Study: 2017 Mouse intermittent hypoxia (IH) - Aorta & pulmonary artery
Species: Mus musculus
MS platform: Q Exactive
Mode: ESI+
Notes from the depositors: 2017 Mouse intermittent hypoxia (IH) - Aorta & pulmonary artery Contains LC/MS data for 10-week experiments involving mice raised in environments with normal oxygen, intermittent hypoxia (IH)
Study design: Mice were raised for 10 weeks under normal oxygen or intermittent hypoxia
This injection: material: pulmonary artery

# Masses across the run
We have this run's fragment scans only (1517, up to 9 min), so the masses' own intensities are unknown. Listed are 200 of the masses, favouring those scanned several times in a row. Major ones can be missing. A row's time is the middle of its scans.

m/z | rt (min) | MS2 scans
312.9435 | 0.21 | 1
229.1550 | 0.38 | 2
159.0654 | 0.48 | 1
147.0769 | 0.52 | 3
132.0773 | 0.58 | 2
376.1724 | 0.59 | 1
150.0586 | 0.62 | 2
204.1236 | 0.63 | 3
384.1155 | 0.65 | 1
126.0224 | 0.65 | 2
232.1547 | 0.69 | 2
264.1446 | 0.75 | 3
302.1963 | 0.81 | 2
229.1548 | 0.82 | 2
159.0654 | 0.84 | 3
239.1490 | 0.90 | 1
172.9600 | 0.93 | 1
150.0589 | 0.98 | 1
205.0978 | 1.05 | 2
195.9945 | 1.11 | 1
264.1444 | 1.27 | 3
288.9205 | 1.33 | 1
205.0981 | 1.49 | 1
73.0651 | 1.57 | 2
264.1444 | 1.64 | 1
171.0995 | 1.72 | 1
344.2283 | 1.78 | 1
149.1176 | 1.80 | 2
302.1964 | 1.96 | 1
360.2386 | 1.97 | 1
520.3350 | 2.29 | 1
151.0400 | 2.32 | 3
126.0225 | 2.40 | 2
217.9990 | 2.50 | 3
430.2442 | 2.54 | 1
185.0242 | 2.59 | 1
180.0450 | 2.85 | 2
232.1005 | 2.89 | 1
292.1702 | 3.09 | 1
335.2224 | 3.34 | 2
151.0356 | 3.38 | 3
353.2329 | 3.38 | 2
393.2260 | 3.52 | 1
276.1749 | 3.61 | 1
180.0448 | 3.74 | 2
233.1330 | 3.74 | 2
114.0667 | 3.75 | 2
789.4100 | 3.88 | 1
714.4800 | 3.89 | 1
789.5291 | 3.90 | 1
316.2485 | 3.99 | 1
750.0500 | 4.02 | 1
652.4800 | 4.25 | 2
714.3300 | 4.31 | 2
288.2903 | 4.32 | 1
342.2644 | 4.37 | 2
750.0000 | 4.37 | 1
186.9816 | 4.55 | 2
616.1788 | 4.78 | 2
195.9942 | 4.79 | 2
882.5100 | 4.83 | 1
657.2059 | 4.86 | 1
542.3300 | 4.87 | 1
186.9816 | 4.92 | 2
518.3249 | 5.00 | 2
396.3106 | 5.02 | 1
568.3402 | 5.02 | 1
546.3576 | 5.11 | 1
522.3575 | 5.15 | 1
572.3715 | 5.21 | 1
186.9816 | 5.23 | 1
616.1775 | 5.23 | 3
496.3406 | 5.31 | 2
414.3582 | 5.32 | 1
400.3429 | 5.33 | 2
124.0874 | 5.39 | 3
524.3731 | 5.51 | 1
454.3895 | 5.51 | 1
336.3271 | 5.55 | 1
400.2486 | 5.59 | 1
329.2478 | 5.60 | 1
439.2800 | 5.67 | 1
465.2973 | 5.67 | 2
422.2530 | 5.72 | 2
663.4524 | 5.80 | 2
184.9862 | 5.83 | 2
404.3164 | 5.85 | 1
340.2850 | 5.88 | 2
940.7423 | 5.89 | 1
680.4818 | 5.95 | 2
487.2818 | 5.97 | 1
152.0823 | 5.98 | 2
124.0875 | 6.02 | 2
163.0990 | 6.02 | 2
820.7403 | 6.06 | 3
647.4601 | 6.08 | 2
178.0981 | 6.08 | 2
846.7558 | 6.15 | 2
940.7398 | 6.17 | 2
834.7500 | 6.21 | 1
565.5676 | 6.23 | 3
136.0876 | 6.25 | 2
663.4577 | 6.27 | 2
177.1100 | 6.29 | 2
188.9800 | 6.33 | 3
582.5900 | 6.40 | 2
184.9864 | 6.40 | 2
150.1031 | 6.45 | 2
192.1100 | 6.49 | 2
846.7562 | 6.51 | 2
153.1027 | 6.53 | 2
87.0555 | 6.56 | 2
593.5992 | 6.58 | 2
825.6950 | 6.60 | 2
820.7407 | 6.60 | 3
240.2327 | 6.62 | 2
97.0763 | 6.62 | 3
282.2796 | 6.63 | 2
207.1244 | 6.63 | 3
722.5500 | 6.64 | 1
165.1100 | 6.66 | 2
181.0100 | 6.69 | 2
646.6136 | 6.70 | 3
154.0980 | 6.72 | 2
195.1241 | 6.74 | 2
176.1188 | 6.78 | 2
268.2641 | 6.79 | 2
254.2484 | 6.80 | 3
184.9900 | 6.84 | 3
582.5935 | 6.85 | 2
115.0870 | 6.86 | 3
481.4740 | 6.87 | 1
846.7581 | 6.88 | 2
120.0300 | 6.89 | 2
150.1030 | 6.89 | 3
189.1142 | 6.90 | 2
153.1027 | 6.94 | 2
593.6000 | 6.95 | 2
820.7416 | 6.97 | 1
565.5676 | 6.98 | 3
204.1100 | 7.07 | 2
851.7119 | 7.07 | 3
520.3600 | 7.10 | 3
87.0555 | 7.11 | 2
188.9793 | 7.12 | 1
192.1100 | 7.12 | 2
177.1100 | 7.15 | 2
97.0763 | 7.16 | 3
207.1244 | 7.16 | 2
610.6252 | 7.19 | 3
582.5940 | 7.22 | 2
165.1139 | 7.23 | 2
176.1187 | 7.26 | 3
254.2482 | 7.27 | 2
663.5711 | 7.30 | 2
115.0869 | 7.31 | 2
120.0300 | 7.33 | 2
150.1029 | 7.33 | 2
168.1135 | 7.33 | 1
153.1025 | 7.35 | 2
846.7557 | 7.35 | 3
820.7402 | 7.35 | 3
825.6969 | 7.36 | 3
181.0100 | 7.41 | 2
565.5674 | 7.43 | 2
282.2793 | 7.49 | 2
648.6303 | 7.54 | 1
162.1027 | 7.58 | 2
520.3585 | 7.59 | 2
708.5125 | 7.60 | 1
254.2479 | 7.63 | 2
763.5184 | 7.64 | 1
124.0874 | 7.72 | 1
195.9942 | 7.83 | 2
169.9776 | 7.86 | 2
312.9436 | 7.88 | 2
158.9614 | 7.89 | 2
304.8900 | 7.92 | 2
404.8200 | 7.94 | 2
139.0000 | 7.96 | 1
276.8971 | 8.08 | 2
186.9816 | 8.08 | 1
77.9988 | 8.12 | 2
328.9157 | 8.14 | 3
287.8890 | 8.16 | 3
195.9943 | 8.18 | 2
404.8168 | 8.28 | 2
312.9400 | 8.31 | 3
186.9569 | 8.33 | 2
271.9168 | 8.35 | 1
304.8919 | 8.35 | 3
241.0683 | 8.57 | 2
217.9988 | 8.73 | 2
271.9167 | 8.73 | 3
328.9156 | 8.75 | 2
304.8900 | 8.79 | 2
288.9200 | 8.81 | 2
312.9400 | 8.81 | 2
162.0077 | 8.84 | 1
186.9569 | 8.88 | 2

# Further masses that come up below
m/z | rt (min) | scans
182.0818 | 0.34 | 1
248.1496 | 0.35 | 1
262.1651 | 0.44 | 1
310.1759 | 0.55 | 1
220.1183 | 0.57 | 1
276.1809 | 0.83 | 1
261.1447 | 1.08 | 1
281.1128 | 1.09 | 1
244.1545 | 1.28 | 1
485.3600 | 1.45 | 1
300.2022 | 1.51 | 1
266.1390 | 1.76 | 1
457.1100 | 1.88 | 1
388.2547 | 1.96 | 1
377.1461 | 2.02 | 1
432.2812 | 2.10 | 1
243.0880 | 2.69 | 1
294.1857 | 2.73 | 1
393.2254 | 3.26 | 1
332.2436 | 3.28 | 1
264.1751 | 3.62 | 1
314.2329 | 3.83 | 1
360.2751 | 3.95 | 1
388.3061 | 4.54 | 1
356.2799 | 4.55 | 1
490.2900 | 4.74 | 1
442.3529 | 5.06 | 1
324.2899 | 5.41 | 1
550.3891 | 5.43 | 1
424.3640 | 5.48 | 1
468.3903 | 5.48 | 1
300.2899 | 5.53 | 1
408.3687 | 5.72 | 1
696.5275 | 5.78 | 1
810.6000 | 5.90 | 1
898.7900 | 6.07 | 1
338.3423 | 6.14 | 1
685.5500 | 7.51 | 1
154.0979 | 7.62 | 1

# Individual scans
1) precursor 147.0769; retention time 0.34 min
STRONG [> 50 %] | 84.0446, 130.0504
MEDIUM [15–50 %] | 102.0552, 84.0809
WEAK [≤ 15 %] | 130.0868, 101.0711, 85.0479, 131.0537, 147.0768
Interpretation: Glutamine, C5H10N2O3, [M+H]+, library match (level 2). SMILES N=C(O)CCC(N)C(=O)O.
Peak formulas, by exact mass:
- 84.0446: C4H6NO+ (loss of CH5NO2)
- 101.0711: C4H9N2O+ (loss of CH2O2)
- 102.0552: C4H8NO2+ (loss of CH3NO)
- 130.0504: C5H8NO3+ (loss of NH3)
- 147.0768: C5H11N2O3+ precursor

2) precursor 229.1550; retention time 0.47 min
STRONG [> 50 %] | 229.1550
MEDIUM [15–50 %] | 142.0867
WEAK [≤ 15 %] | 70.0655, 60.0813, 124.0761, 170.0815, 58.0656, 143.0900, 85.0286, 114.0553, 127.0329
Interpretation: [M]+ of C11H21N2O3, probably Tmap, CC(C(=O)N1CCCC1C(=O)[O-])[N+](C)(C)C. Estimated probability 0.71.
Peak formulas, by exact mass:
- 58.0656: C3H8N+
- 60.0813: C3H10N+ protonated trimethylamine
- 70.0655: C4H8N+ pyrrolinium (proline/pyrrolidine immonium)
- 85.0286: C4H5O2+
- 114.0553: C5H8NO2+
- 124.0761: C7H10NO+
- 142.0867: C7H12NO2+ (loss of C4H9NO)
- 170.0815: C8H12NO3+ (loss of C3H9N)
- 229.1550: C11H21N2O3+ precursor
Structure candidates for C11H20N2O3 [M]+, most likely first:
- Tmap, CC(C(=O)N1CCCC1C(=O)[O-])[N+](C)(C)C (71%)
- none of these (29%)

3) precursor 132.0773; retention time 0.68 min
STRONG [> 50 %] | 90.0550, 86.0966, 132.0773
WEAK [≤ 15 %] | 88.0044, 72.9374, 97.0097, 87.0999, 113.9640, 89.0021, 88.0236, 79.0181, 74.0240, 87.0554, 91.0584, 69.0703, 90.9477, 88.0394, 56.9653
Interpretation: [M+H]+ of C4H9N3O2, probably Creatine, CN(CC(=O)O)C(=N)N. Estimated probability 0.90.
Peak formulas, by exact mass:
- 90.0550: C3H8NO2+ (loss of CH2N2)
- 132.0773: C4H10N3O2+ precursor
Structure candidates for C4H9N3O2 [M+H]+, most likely first:
- Creatine, CN(CC(=O)O)C(=N)N (90%)
- none of these (10%)

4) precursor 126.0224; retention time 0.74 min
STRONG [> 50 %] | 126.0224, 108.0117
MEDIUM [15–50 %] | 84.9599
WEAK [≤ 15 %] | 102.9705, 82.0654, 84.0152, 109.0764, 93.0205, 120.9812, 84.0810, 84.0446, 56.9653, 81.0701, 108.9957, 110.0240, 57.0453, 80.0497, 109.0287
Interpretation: [M+H]+ of C2H7NO3S: Taurine, NCCS(=O)(=O)O. Estimated probability 0.92. Class: Organic sulfonic acids and derivatives.
Peak formulas, by exact mass:
- 108.0117: C2H6NO2S+ (loss of H2O)
- 126.0224: C2H8NO3S+ precursor
Structure candidates for C2H7NO3S [M+H]+, most likely first:
- Taurine, NCCS(=O)(=O)O (92%)
- none of these (8%)

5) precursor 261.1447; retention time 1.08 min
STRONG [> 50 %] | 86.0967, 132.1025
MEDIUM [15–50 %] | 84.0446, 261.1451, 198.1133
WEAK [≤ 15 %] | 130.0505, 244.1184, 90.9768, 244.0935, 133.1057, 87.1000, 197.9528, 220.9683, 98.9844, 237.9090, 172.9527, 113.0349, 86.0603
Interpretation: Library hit: gamma-Glutamylleucine; C11H20N2O5; [M+H]+; CC(C)CC(NC(=O)CCC(N)C(=O)O)C(=O)O. A positional isomer or stereoisomer could give the same spectrum.
Peak formulas, by exact mass:
- 84.0446: C4H6NO+
- 86.0603: C4H8NO+
- 86.0967: C5H12N+
- 130.0505: C5H8NO3+
- 132.1025: C6H14NO2+
- 198.1133: C10H16NO3+ (loss of CH5NO2)
- 244.1184: C11H18NO5+ (loss of NH3)
- 261.1451: C11H21N2O5+ precursor

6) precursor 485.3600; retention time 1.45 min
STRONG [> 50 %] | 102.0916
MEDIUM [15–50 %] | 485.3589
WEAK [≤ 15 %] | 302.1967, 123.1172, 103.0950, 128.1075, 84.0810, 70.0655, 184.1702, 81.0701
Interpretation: [M+H]+ of C26H48N2O6, probably CC1(C)CC(OC(=O)CCC(=O)OC2CC(C)(C)N(CCO)C(C)(C)C2)CC(C)(C)N1CCO. Estimated probability 0.72.
Peak formulas, by exact mass:
- 70.0655: C4H8N+
- 84.0810: C5H10N+ tetrahydropyridinium (piperidine type)
- 102.0916: C5H12NO+
- 123.1172: C9H15+
- 128.1075: C7H14NO+
- 302.1967: C15H28NO5+ from *OC(=O)CCC(=O)OC1CC(C)(C)N(CCO)C(C)(C)C1
- 485.3589: C26H49N2O6+ precursor
Structure candidates for C26H48N2O6 [M+H]+, most likely first:
- CC1(C)CC(OC(=O)CCC(=O)OC2CC(C)(C)N(CCO)C(C)(C)C2)CC(C)(C)N1CCO (72%)
- CCON1C(C)(C)CC(OC(=O)CCC(=O)OC2CC(C)(C)N(OCC)C(C)(C)C2)CC1(C)C (4%)
- none of these (24%)

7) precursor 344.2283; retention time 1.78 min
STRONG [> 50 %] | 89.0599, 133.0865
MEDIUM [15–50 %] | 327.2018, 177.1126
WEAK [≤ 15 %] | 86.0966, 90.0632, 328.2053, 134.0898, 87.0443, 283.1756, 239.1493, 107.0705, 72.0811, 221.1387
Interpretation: [M+NH4]+ of C14H30O8: heptaethylene glycol, OCCOCCOCCOCCOCCOCCOCCO. Estimated probability 0.96.
Peak formulas, by exact mass:
- 89.0599: C4H9O2+ from *CCOCCO
- 133.0865: C6H13O3+ from *CCOCCOCCO
- 177.1126: C8H17O4+ from *CCOCCOCCOCCO
- 327.2018: C14H31O8+ (loss of NH3)
Structure candidates for C14H30O8 [M+NH4]+, most likely first:
- heptaethylene glycol, OCCOCCOCCOCCOCCOCCOCCO (96%)
- none of these (4%)

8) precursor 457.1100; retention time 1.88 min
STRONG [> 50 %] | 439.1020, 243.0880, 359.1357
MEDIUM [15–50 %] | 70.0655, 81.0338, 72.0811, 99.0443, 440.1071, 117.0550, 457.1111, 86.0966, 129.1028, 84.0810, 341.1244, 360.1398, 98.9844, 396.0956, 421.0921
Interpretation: [M+H]+ of C17H21N4O9P, probably flavin mononucleotide, Cc1cc2nc3c(O)nc(=O)nc-3n(CC(O)C(O)C(O)COP(=O)(O)O)c2cc1C. Estimated probability 0.87. Class: Pteridines and derivatives.
Peak formulas, by exact mass:
- 70.0655: C4H8N+
- 72.0811: C4H10N+
- 81.0338: C5H5O+
- 84.0810: C5H10N+
- 86.0966: C5H12N+
- 98.9844: H4O4P+
- 99.0443: C5H7O2+
- 117.0550: C5H9O3+
- 129.1028: C6H13N2O+
- 243.0880: C12H11N4O2+ from *n1c2nc(=O)nc(O)c-2nc2cc(C)c(C)cc21
- 359.1357: C17H19N4O5+ from *CC(O)C(O)C(O)Cn1c2nc(=O)nc(O)c-2nc2cc(C)c(C)cc21
- 396.0956: C16H19N3O7P+ (loss of CH3NO2)
- 421.0921: C17H18N4O7P+ (loss of 2 H2O)
- 439.1020: C17H20N4O8P+ (loss of H2O)
- 457.1111: C17H22N4O9P+ precursor
Structure candidates for C17H21N4O9P [M+H]+, most likely first:
- flavin mononucleotide, Cc1cc2nc3c(O)nc(=O)nc-3n(CC(O)C(O)C(O)COP(=O)(O)O)c2cc1C (87%)
- Cc1cc2nc3c(=O)[nH]c(=O)nc-3n(CC(O)C(OP(=O)(O)O)C(O)CO)c2cc1C (4%)
- none of these (9%)

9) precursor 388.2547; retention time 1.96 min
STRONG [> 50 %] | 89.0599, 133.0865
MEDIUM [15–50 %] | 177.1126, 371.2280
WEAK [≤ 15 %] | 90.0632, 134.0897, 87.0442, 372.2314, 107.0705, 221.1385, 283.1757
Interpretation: [M+NH4]+ of C16H34O9, probably Octaethylene glycol, OCCOCCOCCOCCOCCOCCOCCOCCO. Estimated probability 0.90.
Peak formulas, by exact mass:
- 87.0442: C4H7O2+
- 89.0599: C4H9O2+ from *CCOCCO
- 133.0865: C6H13O3+ from *CCOCCOCCO
- 177.1126: C8H17O4+ from *CCOCCOCCOCCO
- 371.2280: C16H35O9+ (loss of NH3)
Structure candidates for C16H34O9 [M+NH4]+, most likely first:
- Octaethylene glycol, OCCOCCOCCOCCOCCOCCOCCOCCO (90%)
- none of these (10%)

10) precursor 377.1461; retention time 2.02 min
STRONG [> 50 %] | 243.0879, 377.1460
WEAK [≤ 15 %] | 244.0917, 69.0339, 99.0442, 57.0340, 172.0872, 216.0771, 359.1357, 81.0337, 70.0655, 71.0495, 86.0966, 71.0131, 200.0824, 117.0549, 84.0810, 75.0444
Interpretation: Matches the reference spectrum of Riboflavin. Formula C17H20N4O6, ion [M+H]+, structure c1(=O)[nH]c(=O)nc2n(CC(O)C(O)C(O)CO)c3cc(C)c(C)cc3nc1-2.
Peak formulas, by exact mass:
- 57.0340: C3H5O+
- 69.0339: C4H5O+
- 71.0131: C3H3O2+
- 71.0495: C4H7O+
- 75.0444: C3H7O2+
- 81.0337: C5H5O+
- 99.0442: C5H7O2+
- 117.0549: C5H9O3+
- 172.0872: C10H10N3+
- 200.0824: C11H10N3O+
- 216.0771: C11H10N3O2+
- 243.0879: C12H11N4O2+ from *n1c2nc(=O)[nH]c(=O)c-2nc2cc(C)c(C)cc21
- 359.1357: C17H19N4O5+ (loss of H2O)
- 377.1460: C17H21N4O6+ precursor

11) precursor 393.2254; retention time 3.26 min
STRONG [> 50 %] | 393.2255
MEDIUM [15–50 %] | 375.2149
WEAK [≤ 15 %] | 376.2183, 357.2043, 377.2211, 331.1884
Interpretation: [M+Na]+ of C20H34O6; best candidate, uncertain: 6-keto-PGF1a, CCCCCC(O)C=CC1C(O)CC(O)C1CC(=O)CCCCC(=O)O. Estimated probability 0.65. Class: Fatty Acyls.
Peak formulas, by exact mass:
- 375.2149: C20H32NaO5+ (loss of H2O)
- 393.2255: C20H34NaO6+ precursor
Structure candidates for C20H34O6 [M+Na]+, most likely first:
- 6-keto-PGF1a, CCCCCC(O)C=CC1C(O)CC(O)C1CC(=O)CCCCC(=O)O (65%)
- TXB2, CCCCCC(O)C=CC1OC(O)CC(O)C1CC=CCCCC(=O)O (12%)
- 19R-Hydroxy-PGE1, CC(O)CCCC(O)C=CC1C(O)CC(=O)C1CCCCCCC(=O)O (6%)
- none of these (17%)

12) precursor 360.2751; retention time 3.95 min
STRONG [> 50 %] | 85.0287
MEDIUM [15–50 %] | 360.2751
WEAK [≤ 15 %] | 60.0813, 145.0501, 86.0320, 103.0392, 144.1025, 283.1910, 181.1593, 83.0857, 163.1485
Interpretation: Lipid: CAR 12:0;O (C19H37NO5, [M+H]+).
Peak formulas, by exact mass:
- 60.0813: C3H10N+
- 85.0287: C4H5O2+
- 145.0501: C6H9O4+
- 360.2751: C19H38NO5+ precursor

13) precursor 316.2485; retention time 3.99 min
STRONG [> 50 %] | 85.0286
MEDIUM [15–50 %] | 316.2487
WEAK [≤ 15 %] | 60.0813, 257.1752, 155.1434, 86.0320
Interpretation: C17H33NO4, seen as [M+H]+: CAR 10:0.
Peak formulas, by exact mass:
- 60.0813: C3H10N+
- 85.0286: C4H5O2+
- 155.1434: C10H19O+
- 257.1752: C14H25O4+ (loss of C3H9N)
- 316.2487: C17H34NO4+ precursor

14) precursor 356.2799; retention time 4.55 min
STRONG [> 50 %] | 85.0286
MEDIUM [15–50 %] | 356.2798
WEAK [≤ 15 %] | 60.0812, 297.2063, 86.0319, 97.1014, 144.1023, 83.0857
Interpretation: Fragments are those of a acylcarnitine. Mass fits CAR 13:1, C20H37NO4, as [M+H]+.
Peak formulas, by exact mass:
- 60.0812: C3H10N+
- 85.0286: C4H5O2+
- 297.2063: C17H29O4+ (loss of C3H9N)
- 356.2798: C20H38NO4+ precursor

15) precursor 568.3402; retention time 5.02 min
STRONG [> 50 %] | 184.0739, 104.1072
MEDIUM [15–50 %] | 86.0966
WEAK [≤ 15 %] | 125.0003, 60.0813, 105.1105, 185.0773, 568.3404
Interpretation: [M+H]+ of LPC 22:6, C30H50NO7P (rule-based lipid annotation).
Peak formulas, by exact mass:
- 60.0813: C3H10N+
- 86.0966: C5H12N+
- 104.1072: C5H14NO+
- 125.0003: C2H6O4P+
- 184.0739: C5H15NO4P+
- 568.3404: C30H51NO7P+ precursor

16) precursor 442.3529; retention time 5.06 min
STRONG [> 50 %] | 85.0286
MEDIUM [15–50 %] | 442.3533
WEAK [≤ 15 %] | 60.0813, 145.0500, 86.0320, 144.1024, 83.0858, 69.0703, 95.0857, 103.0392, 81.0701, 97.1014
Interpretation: Lipid: CAR 18:1;O (C25H47NO5, [M+H]+). Only the carbons, unsaturation and extra oxygens of the chain are known.
Peak formulas, by exact mass:
- 60.0813: C3H10N+
- 85.0286: C4H5O2+
- 145.0500: C6H9O4+
- 442.3533: C25H48NO5+ precursor

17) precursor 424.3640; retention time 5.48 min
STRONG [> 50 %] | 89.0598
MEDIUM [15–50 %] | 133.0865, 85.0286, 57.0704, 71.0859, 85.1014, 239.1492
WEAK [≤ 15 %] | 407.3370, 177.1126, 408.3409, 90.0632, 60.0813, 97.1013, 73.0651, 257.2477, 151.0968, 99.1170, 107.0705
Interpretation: [M+NH4]+ of C22H46O6; a weak lead is Laureth-5, CCCCCCCCCCCCOCCOCCOCCOCCOCCO or something close to it. Estimated probability 0.68.
Peak formulas, by exact mass:
- 57.0704: C4H9+
- 71.0859: C5H11+
- 73.0651: C4H9O+
- 85.0286: C4H5O2+
- 85.1014: C6H13+
- 97.1013: C7H13+
- 239.1492: C10H23O6+
- 407.3370: C22H47O6+ (loss of NH3)

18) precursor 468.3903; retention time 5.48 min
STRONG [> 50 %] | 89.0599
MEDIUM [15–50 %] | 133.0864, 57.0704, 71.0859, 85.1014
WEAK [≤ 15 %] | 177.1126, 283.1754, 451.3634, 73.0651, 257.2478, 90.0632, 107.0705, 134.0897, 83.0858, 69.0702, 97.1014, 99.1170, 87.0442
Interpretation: [M+NH4]+ of C24H50O7; a weak lead is Hexaethylene glycol monododecyl ether, CCCCCCCCCCCCOCCOCCOCCOCCOCCOCCO or something close to it. Estimated probability 0.57. Class: Organooxygen compounds.
Peak formulas, by exact mass:
- 57.0704: C4H9+
- 71.0859: C5H11+
- 73.0651: C4H9O+
- 85.1014: C6H13+
- 257.2478: C16H33O2+
- 283.1754: C12H27O7+
- 451.3634: C24H51O7+ (loss of NH3)

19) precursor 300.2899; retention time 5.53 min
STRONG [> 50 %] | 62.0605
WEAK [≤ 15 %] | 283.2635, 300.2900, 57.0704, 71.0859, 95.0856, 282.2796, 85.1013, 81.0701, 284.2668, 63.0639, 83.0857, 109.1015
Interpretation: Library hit: Palmitoylethanolamide; C18H37NO2; [M+H]+; CCCCCCCCCCCCCCCC(=O)NCCO. Branching and double-bond position are not determined by this spectrum.
Peak formulas, by exact mass:
- 57.0704: C4H9+
- 62.0605: C2H8NO+
- 71.0859: C5H11+
- 81.0701: C6H9+
- 83.0857: C6H11+
- 85.1013: C6H13+
- 95.0856: C7H11+
- 109.1015: C8H13+
- 282.2796: C18H36NO+ (loss of H2O)
- 283.2635: C18H35O2+ (loss of NH3)
- 300.2900: C18H38NO2+ precursor

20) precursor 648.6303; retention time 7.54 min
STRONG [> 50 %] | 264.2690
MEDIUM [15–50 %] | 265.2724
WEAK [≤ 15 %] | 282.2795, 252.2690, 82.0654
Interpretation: Cer 18:1;O2/24:1, C42H81NO3, [M+H]+; ceramide by its class-specific fragments.
Peak formulas, by exact mass:
- 82.0654: C5H8N+
- 252.2690: C17H34N+
- 264.2690: C18H34N+
- 282.2795: C18H36NO+

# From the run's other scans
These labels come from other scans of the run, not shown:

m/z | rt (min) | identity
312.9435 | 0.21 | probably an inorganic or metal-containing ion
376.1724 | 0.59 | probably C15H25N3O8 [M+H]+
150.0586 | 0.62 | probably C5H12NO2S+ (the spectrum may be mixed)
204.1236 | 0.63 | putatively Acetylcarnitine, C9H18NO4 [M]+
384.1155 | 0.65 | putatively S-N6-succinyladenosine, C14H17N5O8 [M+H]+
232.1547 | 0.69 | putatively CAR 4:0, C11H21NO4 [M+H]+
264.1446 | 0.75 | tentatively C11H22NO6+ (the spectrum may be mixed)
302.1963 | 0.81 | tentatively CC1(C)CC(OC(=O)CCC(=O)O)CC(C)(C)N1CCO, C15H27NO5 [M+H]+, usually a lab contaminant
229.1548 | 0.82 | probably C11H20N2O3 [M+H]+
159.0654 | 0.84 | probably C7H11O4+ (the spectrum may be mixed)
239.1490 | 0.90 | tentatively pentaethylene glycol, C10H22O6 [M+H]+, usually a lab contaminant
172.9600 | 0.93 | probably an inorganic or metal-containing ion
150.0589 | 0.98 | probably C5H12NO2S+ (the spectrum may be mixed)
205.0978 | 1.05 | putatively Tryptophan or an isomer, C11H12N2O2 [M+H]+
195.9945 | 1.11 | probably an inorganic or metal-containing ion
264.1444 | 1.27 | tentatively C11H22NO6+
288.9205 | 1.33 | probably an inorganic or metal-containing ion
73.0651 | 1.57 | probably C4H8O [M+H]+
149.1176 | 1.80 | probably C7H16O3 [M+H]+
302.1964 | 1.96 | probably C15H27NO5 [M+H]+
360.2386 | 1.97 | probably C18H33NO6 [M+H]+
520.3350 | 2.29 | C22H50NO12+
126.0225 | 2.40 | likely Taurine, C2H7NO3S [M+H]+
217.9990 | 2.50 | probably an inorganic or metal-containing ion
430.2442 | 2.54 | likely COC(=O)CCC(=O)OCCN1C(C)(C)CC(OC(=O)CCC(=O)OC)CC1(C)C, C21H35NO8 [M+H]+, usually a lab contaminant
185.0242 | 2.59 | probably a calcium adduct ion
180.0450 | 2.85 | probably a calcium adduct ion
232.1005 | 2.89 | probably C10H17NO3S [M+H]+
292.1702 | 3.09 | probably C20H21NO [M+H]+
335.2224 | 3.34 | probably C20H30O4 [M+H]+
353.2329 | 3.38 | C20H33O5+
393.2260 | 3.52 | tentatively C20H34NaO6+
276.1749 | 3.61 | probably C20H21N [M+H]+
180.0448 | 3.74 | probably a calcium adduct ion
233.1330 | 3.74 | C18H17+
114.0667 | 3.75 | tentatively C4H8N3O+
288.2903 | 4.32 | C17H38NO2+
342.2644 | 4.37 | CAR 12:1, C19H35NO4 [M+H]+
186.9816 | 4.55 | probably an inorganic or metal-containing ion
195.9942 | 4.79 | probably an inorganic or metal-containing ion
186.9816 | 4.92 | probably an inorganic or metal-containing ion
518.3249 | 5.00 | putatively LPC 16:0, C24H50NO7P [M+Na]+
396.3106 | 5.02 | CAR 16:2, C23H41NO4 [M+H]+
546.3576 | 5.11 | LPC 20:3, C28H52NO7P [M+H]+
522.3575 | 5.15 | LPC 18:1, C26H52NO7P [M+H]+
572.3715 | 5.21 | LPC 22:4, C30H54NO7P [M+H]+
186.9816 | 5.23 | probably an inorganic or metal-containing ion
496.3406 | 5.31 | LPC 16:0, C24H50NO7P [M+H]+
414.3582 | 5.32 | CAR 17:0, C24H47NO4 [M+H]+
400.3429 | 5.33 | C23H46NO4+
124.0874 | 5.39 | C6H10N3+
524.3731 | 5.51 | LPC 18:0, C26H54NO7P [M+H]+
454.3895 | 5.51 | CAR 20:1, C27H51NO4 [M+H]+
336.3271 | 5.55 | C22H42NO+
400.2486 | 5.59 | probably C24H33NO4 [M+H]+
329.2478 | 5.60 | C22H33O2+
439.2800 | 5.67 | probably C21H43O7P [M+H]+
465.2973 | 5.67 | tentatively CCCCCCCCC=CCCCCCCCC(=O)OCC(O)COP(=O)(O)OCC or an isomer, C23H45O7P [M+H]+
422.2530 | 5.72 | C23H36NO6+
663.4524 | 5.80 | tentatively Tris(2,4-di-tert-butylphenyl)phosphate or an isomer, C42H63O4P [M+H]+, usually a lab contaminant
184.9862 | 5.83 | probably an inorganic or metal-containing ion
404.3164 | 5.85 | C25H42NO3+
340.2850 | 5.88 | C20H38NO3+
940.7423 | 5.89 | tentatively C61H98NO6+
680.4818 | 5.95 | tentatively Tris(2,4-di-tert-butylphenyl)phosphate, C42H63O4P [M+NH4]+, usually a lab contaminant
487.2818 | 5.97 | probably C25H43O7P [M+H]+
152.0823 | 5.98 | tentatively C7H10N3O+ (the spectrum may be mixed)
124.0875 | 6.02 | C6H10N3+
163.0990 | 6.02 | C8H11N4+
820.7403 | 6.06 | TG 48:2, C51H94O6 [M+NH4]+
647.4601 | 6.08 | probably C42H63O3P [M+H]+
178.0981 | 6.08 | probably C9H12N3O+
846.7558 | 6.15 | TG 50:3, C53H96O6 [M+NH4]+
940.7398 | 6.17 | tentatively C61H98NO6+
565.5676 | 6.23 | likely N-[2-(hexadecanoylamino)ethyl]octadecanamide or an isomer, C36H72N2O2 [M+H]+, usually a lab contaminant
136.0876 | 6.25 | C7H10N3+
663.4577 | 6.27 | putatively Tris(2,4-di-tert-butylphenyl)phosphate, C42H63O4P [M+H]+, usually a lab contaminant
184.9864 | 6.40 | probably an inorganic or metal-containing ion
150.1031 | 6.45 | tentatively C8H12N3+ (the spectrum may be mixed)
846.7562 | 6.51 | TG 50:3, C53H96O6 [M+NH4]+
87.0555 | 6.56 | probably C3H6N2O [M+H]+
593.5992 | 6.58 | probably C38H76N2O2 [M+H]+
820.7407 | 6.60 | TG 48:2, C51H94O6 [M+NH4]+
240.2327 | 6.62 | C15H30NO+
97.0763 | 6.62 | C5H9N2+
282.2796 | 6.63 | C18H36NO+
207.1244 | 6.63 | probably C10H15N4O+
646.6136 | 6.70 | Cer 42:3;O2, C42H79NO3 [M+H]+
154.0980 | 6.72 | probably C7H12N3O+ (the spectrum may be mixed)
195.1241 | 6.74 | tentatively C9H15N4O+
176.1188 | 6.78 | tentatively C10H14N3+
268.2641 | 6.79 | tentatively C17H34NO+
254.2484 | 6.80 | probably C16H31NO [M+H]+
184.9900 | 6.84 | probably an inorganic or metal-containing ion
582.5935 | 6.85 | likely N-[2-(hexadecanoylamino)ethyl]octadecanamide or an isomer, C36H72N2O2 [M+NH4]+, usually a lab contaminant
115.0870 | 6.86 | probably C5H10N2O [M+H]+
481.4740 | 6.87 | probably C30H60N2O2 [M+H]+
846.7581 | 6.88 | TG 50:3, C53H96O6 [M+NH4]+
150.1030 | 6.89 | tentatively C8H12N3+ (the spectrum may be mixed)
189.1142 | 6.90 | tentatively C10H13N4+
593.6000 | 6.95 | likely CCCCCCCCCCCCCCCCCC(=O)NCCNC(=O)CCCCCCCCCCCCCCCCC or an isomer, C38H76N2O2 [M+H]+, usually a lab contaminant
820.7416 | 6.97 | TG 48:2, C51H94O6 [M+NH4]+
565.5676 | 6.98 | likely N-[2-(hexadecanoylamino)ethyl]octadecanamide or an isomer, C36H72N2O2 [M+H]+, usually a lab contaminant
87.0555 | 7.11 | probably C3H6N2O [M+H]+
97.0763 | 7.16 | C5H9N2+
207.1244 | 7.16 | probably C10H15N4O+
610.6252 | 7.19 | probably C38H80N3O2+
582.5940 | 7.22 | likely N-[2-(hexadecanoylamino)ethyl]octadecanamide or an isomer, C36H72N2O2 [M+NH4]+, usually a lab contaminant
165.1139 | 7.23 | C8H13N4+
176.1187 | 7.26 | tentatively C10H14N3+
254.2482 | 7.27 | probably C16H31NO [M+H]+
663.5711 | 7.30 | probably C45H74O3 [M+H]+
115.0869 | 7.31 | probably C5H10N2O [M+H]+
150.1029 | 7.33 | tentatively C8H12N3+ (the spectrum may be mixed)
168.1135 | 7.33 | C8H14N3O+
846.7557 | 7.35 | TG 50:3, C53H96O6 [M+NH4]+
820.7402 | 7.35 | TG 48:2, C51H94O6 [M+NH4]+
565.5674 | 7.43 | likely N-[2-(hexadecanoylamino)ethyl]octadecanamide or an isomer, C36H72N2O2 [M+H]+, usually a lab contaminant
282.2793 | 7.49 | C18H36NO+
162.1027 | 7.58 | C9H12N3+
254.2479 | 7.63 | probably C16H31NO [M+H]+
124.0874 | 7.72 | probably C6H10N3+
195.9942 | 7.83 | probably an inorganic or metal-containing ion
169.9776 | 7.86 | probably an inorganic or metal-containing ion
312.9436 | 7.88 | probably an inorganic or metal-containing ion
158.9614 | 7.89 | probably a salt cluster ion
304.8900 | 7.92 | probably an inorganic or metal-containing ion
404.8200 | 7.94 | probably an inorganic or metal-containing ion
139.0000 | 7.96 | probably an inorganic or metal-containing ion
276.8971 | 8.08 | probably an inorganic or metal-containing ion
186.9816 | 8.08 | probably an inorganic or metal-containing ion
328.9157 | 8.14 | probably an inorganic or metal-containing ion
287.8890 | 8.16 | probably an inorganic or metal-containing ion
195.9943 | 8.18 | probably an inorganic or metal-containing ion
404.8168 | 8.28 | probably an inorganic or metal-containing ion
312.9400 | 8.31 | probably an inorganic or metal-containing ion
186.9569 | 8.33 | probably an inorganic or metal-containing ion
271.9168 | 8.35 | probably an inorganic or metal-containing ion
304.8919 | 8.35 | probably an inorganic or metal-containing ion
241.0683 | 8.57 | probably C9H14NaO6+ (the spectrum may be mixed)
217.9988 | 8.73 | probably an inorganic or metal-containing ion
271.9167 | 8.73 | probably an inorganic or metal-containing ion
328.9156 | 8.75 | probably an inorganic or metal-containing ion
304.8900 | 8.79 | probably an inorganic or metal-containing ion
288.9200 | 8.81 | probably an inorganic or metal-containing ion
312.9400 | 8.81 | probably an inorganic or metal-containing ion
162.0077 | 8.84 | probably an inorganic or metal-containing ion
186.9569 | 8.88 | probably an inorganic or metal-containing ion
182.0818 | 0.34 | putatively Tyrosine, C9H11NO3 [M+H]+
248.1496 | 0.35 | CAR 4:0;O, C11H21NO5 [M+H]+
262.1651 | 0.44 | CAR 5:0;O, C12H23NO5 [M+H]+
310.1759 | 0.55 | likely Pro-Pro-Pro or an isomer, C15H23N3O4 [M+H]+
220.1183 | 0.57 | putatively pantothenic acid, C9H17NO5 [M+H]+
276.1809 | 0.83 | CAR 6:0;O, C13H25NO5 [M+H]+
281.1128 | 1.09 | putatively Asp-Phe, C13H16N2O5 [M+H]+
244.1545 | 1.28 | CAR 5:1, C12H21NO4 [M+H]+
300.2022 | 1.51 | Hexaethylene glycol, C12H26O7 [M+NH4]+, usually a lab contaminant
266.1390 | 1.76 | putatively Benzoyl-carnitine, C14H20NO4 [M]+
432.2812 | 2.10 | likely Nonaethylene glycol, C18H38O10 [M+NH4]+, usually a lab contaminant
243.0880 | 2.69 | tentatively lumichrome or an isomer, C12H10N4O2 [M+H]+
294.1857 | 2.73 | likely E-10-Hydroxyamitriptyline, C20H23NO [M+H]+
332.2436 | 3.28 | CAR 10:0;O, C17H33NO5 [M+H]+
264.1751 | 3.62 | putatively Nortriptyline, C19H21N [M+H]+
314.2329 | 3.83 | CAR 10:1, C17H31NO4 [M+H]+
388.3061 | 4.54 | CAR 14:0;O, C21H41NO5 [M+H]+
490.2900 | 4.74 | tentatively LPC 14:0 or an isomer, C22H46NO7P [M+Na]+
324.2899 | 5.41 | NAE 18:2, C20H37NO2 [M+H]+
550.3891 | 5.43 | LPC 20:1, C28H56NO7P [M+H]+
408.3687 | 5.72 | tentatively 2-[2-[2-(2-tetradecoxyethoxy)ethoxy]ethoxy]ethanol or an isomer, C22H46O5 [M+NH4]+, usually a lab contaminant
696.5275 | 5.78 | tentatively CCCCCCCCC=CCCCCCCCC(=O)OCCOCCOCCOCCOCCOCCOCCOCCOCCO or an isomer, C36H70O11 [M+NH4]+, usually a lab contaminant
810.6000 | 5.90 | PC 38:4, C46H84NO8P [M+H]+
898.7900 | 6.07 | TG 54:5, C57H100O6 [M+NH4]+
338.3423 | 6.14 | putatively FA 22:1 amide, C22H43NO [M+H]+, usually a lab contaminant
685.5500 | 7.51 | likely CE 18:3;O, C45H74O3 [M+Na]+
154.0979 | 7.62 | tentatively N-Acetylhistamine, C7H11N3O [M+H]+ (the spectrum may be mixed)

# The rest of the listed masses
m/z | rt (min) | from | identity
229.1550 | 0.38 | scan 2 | likely Tmap, C11H21N2O3 [M]+
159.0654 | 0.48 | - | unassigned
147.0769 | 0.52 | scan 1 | putatively Glutamine, C5H10N2O3 [M+H]+
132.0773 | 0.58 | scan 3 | likely Creatine, C4H9N3O2 [M+H]+
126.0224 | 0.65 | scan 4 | Taurine, C2H7NO3S [M+H]+
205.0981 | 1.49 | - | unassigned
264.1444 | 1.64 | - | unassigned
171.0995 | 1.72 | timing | probably [M+Na]+ of the molecule that gives 149.1176 (C7H16O3)
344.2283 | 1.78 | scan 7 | heptaethylene glycol, C14H30O8 [M+NH4]+, usually a lab contaminant
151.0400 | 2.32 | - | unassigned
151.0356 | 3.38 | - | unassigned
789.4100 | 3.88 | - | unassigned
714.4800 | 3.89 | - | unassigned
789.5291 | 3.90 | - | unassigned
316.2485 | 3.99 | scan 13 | putatively CAR 10:0, C17H33NO4 [M+H]+
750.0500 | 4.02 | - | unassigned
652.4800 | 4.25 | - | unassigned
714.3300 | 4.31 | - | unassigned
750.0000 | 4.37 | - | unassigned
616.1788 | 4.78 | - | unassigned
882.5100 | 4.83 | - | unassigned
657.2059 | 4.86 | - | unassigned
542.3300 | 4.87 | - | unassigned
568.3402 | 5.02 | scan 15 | LPC 22:6, C30H50NO7P [M+H]+
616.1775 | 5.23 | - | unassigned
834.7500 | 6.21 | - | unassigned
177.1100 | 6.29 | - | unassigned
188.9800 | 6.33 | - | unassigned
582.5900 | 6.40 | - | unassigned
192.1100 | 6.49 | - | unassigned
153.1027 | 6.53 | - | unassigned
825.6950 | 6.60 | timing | probably [M+Na]+ of the molecule that gives 820.7407 (TG 48:2)
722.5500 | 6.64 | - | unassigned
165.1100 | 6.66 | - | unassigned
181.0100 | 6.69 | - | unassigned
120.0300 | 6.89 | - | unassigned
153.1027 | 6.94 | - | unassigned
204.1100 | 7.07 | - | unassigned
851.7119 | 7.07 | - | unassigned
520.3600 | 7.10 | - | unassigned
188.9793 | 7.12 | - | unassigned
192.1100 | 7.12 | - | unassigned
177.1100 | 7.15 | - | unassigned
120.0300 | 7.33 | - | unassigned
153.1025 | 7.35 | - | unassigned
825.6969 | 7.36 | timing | probably [M+Na]+ of the molecule that gives 820.7402 (TG 48:2)
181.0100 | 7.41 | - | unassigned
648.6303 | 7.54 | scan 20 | Cer 18:1;O2/24:1, C42H81NO3 [M+H]+
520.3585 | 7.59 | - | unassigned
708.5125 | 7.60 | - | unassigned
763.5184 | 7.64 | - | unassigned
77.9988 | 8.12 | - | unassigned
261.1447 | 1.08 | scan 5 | putatively gamma-Glutamylleucine or an isomer, C11H20N2O5 [M+H]+
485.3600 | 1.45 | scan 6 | likely CC1(C)CC(OC(=O)CCC(=O)OC2CC(C)(C)N(CCO)C(C)(C)C2)CC(C)(C)N1CCO, C26H48N2O6 [M+H]+, usually a lab contaminant
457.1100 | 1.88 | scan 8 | likely flavin mononucleotide, C17H21N4O9P [M+H]+
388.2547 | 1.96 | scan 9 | likely Octaethylene glycol, C16H34O9 [M+NH4]+, usually a lab contaminant
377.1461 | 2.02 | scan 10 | putatively Riboflavin, C17H20N4O6 [M+H]+
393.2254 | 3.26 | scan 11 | tentatively 6-keto-PGF1a, C20H34O6 [M+Na]+
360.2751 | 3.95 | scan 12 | CAR 12:0;O, C19H37NO5 [M+H]+
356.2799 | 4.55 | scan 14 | CAR 13:1, C20H37NO4 [M+H]+
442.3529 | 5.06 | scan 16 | CAR 18:1;O, C25H47NO5 [M+H]+
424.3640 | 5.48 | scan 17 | tentatively Laureth-5 or an isomer, C22H46O6 [M+NH4]+, usually a lab contaminant
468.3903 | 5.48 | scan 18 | tentatively Hexaethylene glycol monododecyl ether or an isomer, C24H50O7 [M+NH4]+, usually a lab contaminant
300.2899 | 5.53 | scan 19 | putatively Palmitoylethanolamide or an isomer, C18H37NO2 [M+H]+

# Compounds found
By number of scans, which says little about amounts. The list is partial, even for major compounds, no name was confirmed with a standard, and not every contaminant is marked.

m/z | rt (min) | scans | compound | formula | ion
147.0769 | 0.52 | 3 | putatively Glutamine | C5H10N2O3 | [M+H]+
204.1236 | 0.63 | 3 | putatively Acetylcarnitine | C9H18NO4 | [M]+
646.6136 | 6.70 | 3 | Cer 42:3;O2 | C42H79NO3 | [M+H]+
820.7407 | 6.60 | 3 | TG 48:2 | C51H94O6 | [M+NH4]+
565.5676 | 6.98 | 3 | likely N-[2-(hexadecanoylamino)ethyl]octadecanamide or an isomer, usually a lab contaminant | C36H72N2O2 | [M+H]+
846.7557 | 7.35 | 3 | TG 50:3 | C53H96O6 | [M+NH4]+
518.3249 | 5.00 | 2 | putatively LPC 16:0 | C24H50NO7P | [M+Na]+
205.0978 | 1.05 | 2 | putatively Tryptophan or an isomer | C11H12N2O2 | [M+H]+
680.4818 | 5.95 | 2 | tentatively Tris(2,4-di-tert-butylphenyl)phosphate, usually a lab contaminant | C42H63O4P | [M+NH4]+
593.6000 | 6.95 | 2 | likely CCCCCCCCCCCCCCCCCC(=O)NCCNC(=O)CCCCCCCCCCCCCCCCC or an isomer, usually a lab contaminant | C38H76N2O2 | [M+H]+
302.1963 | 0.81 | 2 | tentatively CC1(C)CC(OC(=O)CCC(=O)O)CC(C)(C)N1CCO, usually a lab contaminant | C15H27NO5 | [M+H]+
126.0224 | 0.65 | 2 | Taurine | C2H7NO3S | [M+H]+
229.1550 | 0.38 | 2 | likely Tmap | C11H21N2O3 | [M]+
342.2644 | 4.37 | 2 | CAR 12:1 | C19H35NO4 | [M+H]+
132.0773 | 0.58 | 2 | likely Creatine | C4H9N3O2 | [M+H]+
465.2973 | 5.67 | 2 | tentatively CCCCCCCCC=CCCCCCCCC(=O)OCC(O)COP(=O)(O)OCC or an isomer | C23H45O7P | [M+H]+
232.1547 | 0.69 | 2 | putatively CAR 4:0 | C11H21NO4 | [M+H]+
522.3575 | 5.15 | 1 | LPC 18:1 | C26H52NO7P | [M+H]+
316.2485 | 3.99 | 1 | putatively CAR 10:0 | C17H33NO4 | [M+H]+
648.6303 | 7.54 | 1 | Cer 18:1;O2/24:1 | C42H81NO3 | [M+H]+
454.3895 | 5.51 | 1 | CAR 20:1 | C27H51NO4 | [M+H]+
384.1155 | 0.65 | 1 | putatively S-N6-succinyladenosine | C14H17N5O8 | [M+H]+
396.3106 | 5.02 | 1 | CAR 16:2 | C23H41NO4 | [M+H]+
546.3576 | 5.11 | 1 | LPC 20:3 | C28H52NO7P | [M+H]+
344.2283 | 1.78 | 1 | heptaethylene glycol, usually a lab contaminant | C14H30O8 | [M+NH4]+
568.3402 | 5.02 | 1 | LPC 22:6 | C30H50NO7P | [M+H]+
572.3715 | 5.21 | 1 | LPC 22:4 | C30H54NO7P | [M+H]+
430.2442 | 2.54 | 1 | likely COC(=O)CCC(=O)OCCN1C(C)(C)CC(OC(=O)CCC(=O)OC)CC1(C)C, usually a lab contaminant | C21H35NO8 | [M+H]+
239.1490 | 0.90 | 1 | tentatively pentaethylene glycol, usually a lab contaminant | C10H22O6 | [M+H]+
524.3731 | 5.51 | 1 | LPC 18:0 | C26H54NO7P | [M+H]+
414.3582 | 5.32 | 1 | CAR 17:0 | C24H47NO4 | [M+H]+
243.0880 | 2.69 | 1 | tentatively lumichrome or an isomer | C12H10N4O2 | [M+H]+
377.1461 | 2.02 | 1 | putatively Riboflavin | C17H20N4O6 | [M+H]+
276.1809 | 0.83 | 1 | CAR 6:0;O | C13H25NO5 | [M+H]+
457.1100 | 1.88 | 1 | likely flavin mononucleotide | C17H21N4O9P | [M+H]+
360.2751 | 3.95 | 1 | CAR 12:0;O | C19H37NO5 | [M+H]+
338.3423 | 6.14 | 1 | putatively FA 22:1 amide, usually a lab contaminant | C22H43NO | [M+H]+
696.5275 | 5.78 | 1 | tentatively CCCCCCCCC=CCCCCCCCC(=O)OCCOCCOCCOCCOCCOCCOCCOCCOCCO or an isomer, usually a lab contaminant | C36H70O11 | [M+NH4]+
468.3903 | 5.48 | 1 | tentatively Hexaethylene glycol monododecyl ether or an isomer, usually a lab contaminant | C24H50O7 | [M+NH4]+
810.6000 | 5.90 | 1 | PC 38:4 | C46H84NO8P | [M+H]+
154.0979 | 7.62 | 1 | tentatively N-Acetylhistamine (the spectrum may be mixed) | C7H11N3O | [M+H]+
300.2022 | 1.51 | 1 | Hexaethylene glycol, usually a lab contaminant | C12H26O7 | [M+NH4]+
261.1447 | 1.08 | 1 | putatively gamma-Glutamylleucine or an isomer | C11H20N2O5 | [M+H]+
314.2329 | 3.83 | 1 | CAR 10:1 | C17H31NO4 | [M+H]+
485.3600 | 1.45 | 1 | likely CC1(C)CC(OC(=O)CCC(=O)OC2CC(C)(C)N(CCO)C(C)(C)C2)CC(C)(C)N1CCO, usually a lab contaminant | C26H48N2O6 | [M+H]+
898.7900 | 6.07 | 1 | TG 54:5 | C57H100O6 | [M+NH4]+
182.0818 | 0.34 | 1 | putatively Tyrosine | C9H11NO3 | [M+H]+
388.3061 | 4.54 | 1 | CAR 14:0;O | C21H41NO5 | [M+H]+
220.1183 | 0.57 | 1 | putatively pantothenic acid | C9H17NO5 | [M+H]+
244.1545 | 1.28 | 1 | CAR 5:1 | C12H21NO4 | [M+H]+
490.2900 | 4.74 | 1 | tentatively LPC 14:0 or an isomer | C22H46NO7P | [M+Na]+
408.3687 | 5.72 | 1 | tentatively 2-[2-[2-(2-tetradecoxyethoxy)ethoxy]ethoxy]ethanol or an isomer, usually a lab contaminant | C22H46O5 | [M+NH4]+
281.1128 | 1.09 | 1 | putatively Asp-Phe | C13H16N2O5 | [M+H]+
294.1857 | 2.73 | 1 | likely E-10-Hydroxyamitriptyline | C20H23NO | [M+H]+
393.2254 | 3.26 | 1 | tentatively 6-keto-PGF1a | C20H34O6 | [M+Na]+
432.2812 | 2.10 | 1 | likely Nonaethylene glycol, usually a lab contaminant | C18H38O10 | [M+NH4]+
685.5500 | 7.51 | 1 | likely CE 18:3;O | C45H74O3 | [M+Na]+
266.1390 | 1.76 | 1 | putatively Benzoyl-carnitine | C14H20NO4 | [M]+
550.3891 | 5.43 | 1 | LPC 20:1 | C28H56NO7P | [M+H]+
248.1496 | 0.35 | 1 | CAR 4:0;O | C11H21NO5 | [M+H]+
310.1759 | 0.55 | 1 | likely Pro-Pro-Pro or an isomer | C15H23N3O4 | [M+H]+
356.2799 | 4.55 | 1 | CAR 13:1 | C20H37NO4 | [M+H]+
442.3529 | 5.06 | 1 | CAR 18:1;O | C25H47NO5 | [M+H]+
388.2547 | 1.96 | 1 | likely Octaethylene glycol, usually a lab contaminant | C16H34O9 | [M+NH4]+
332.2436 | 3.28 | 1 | CAR 10:0;O | C17H33NO5 | [M+H]+
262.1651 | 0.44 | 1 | CAR 5:0;O | C12H23NO5 | [M+H]+
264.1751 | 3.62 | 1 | putatively Nortriptyline | C19H21N | [M+H]+
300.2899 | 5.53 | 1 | putatively Palmitoylethanolamide or an isomer | C18H37NO2 | [M+H]+
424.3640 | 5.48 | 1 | tentatively Laureth-5 or an isomer, usually a lab contaminant | C22H46O6 | [M+NH4]+
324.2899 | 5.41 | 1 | NAE 18:2 | C20H37NO2 | [M+H]+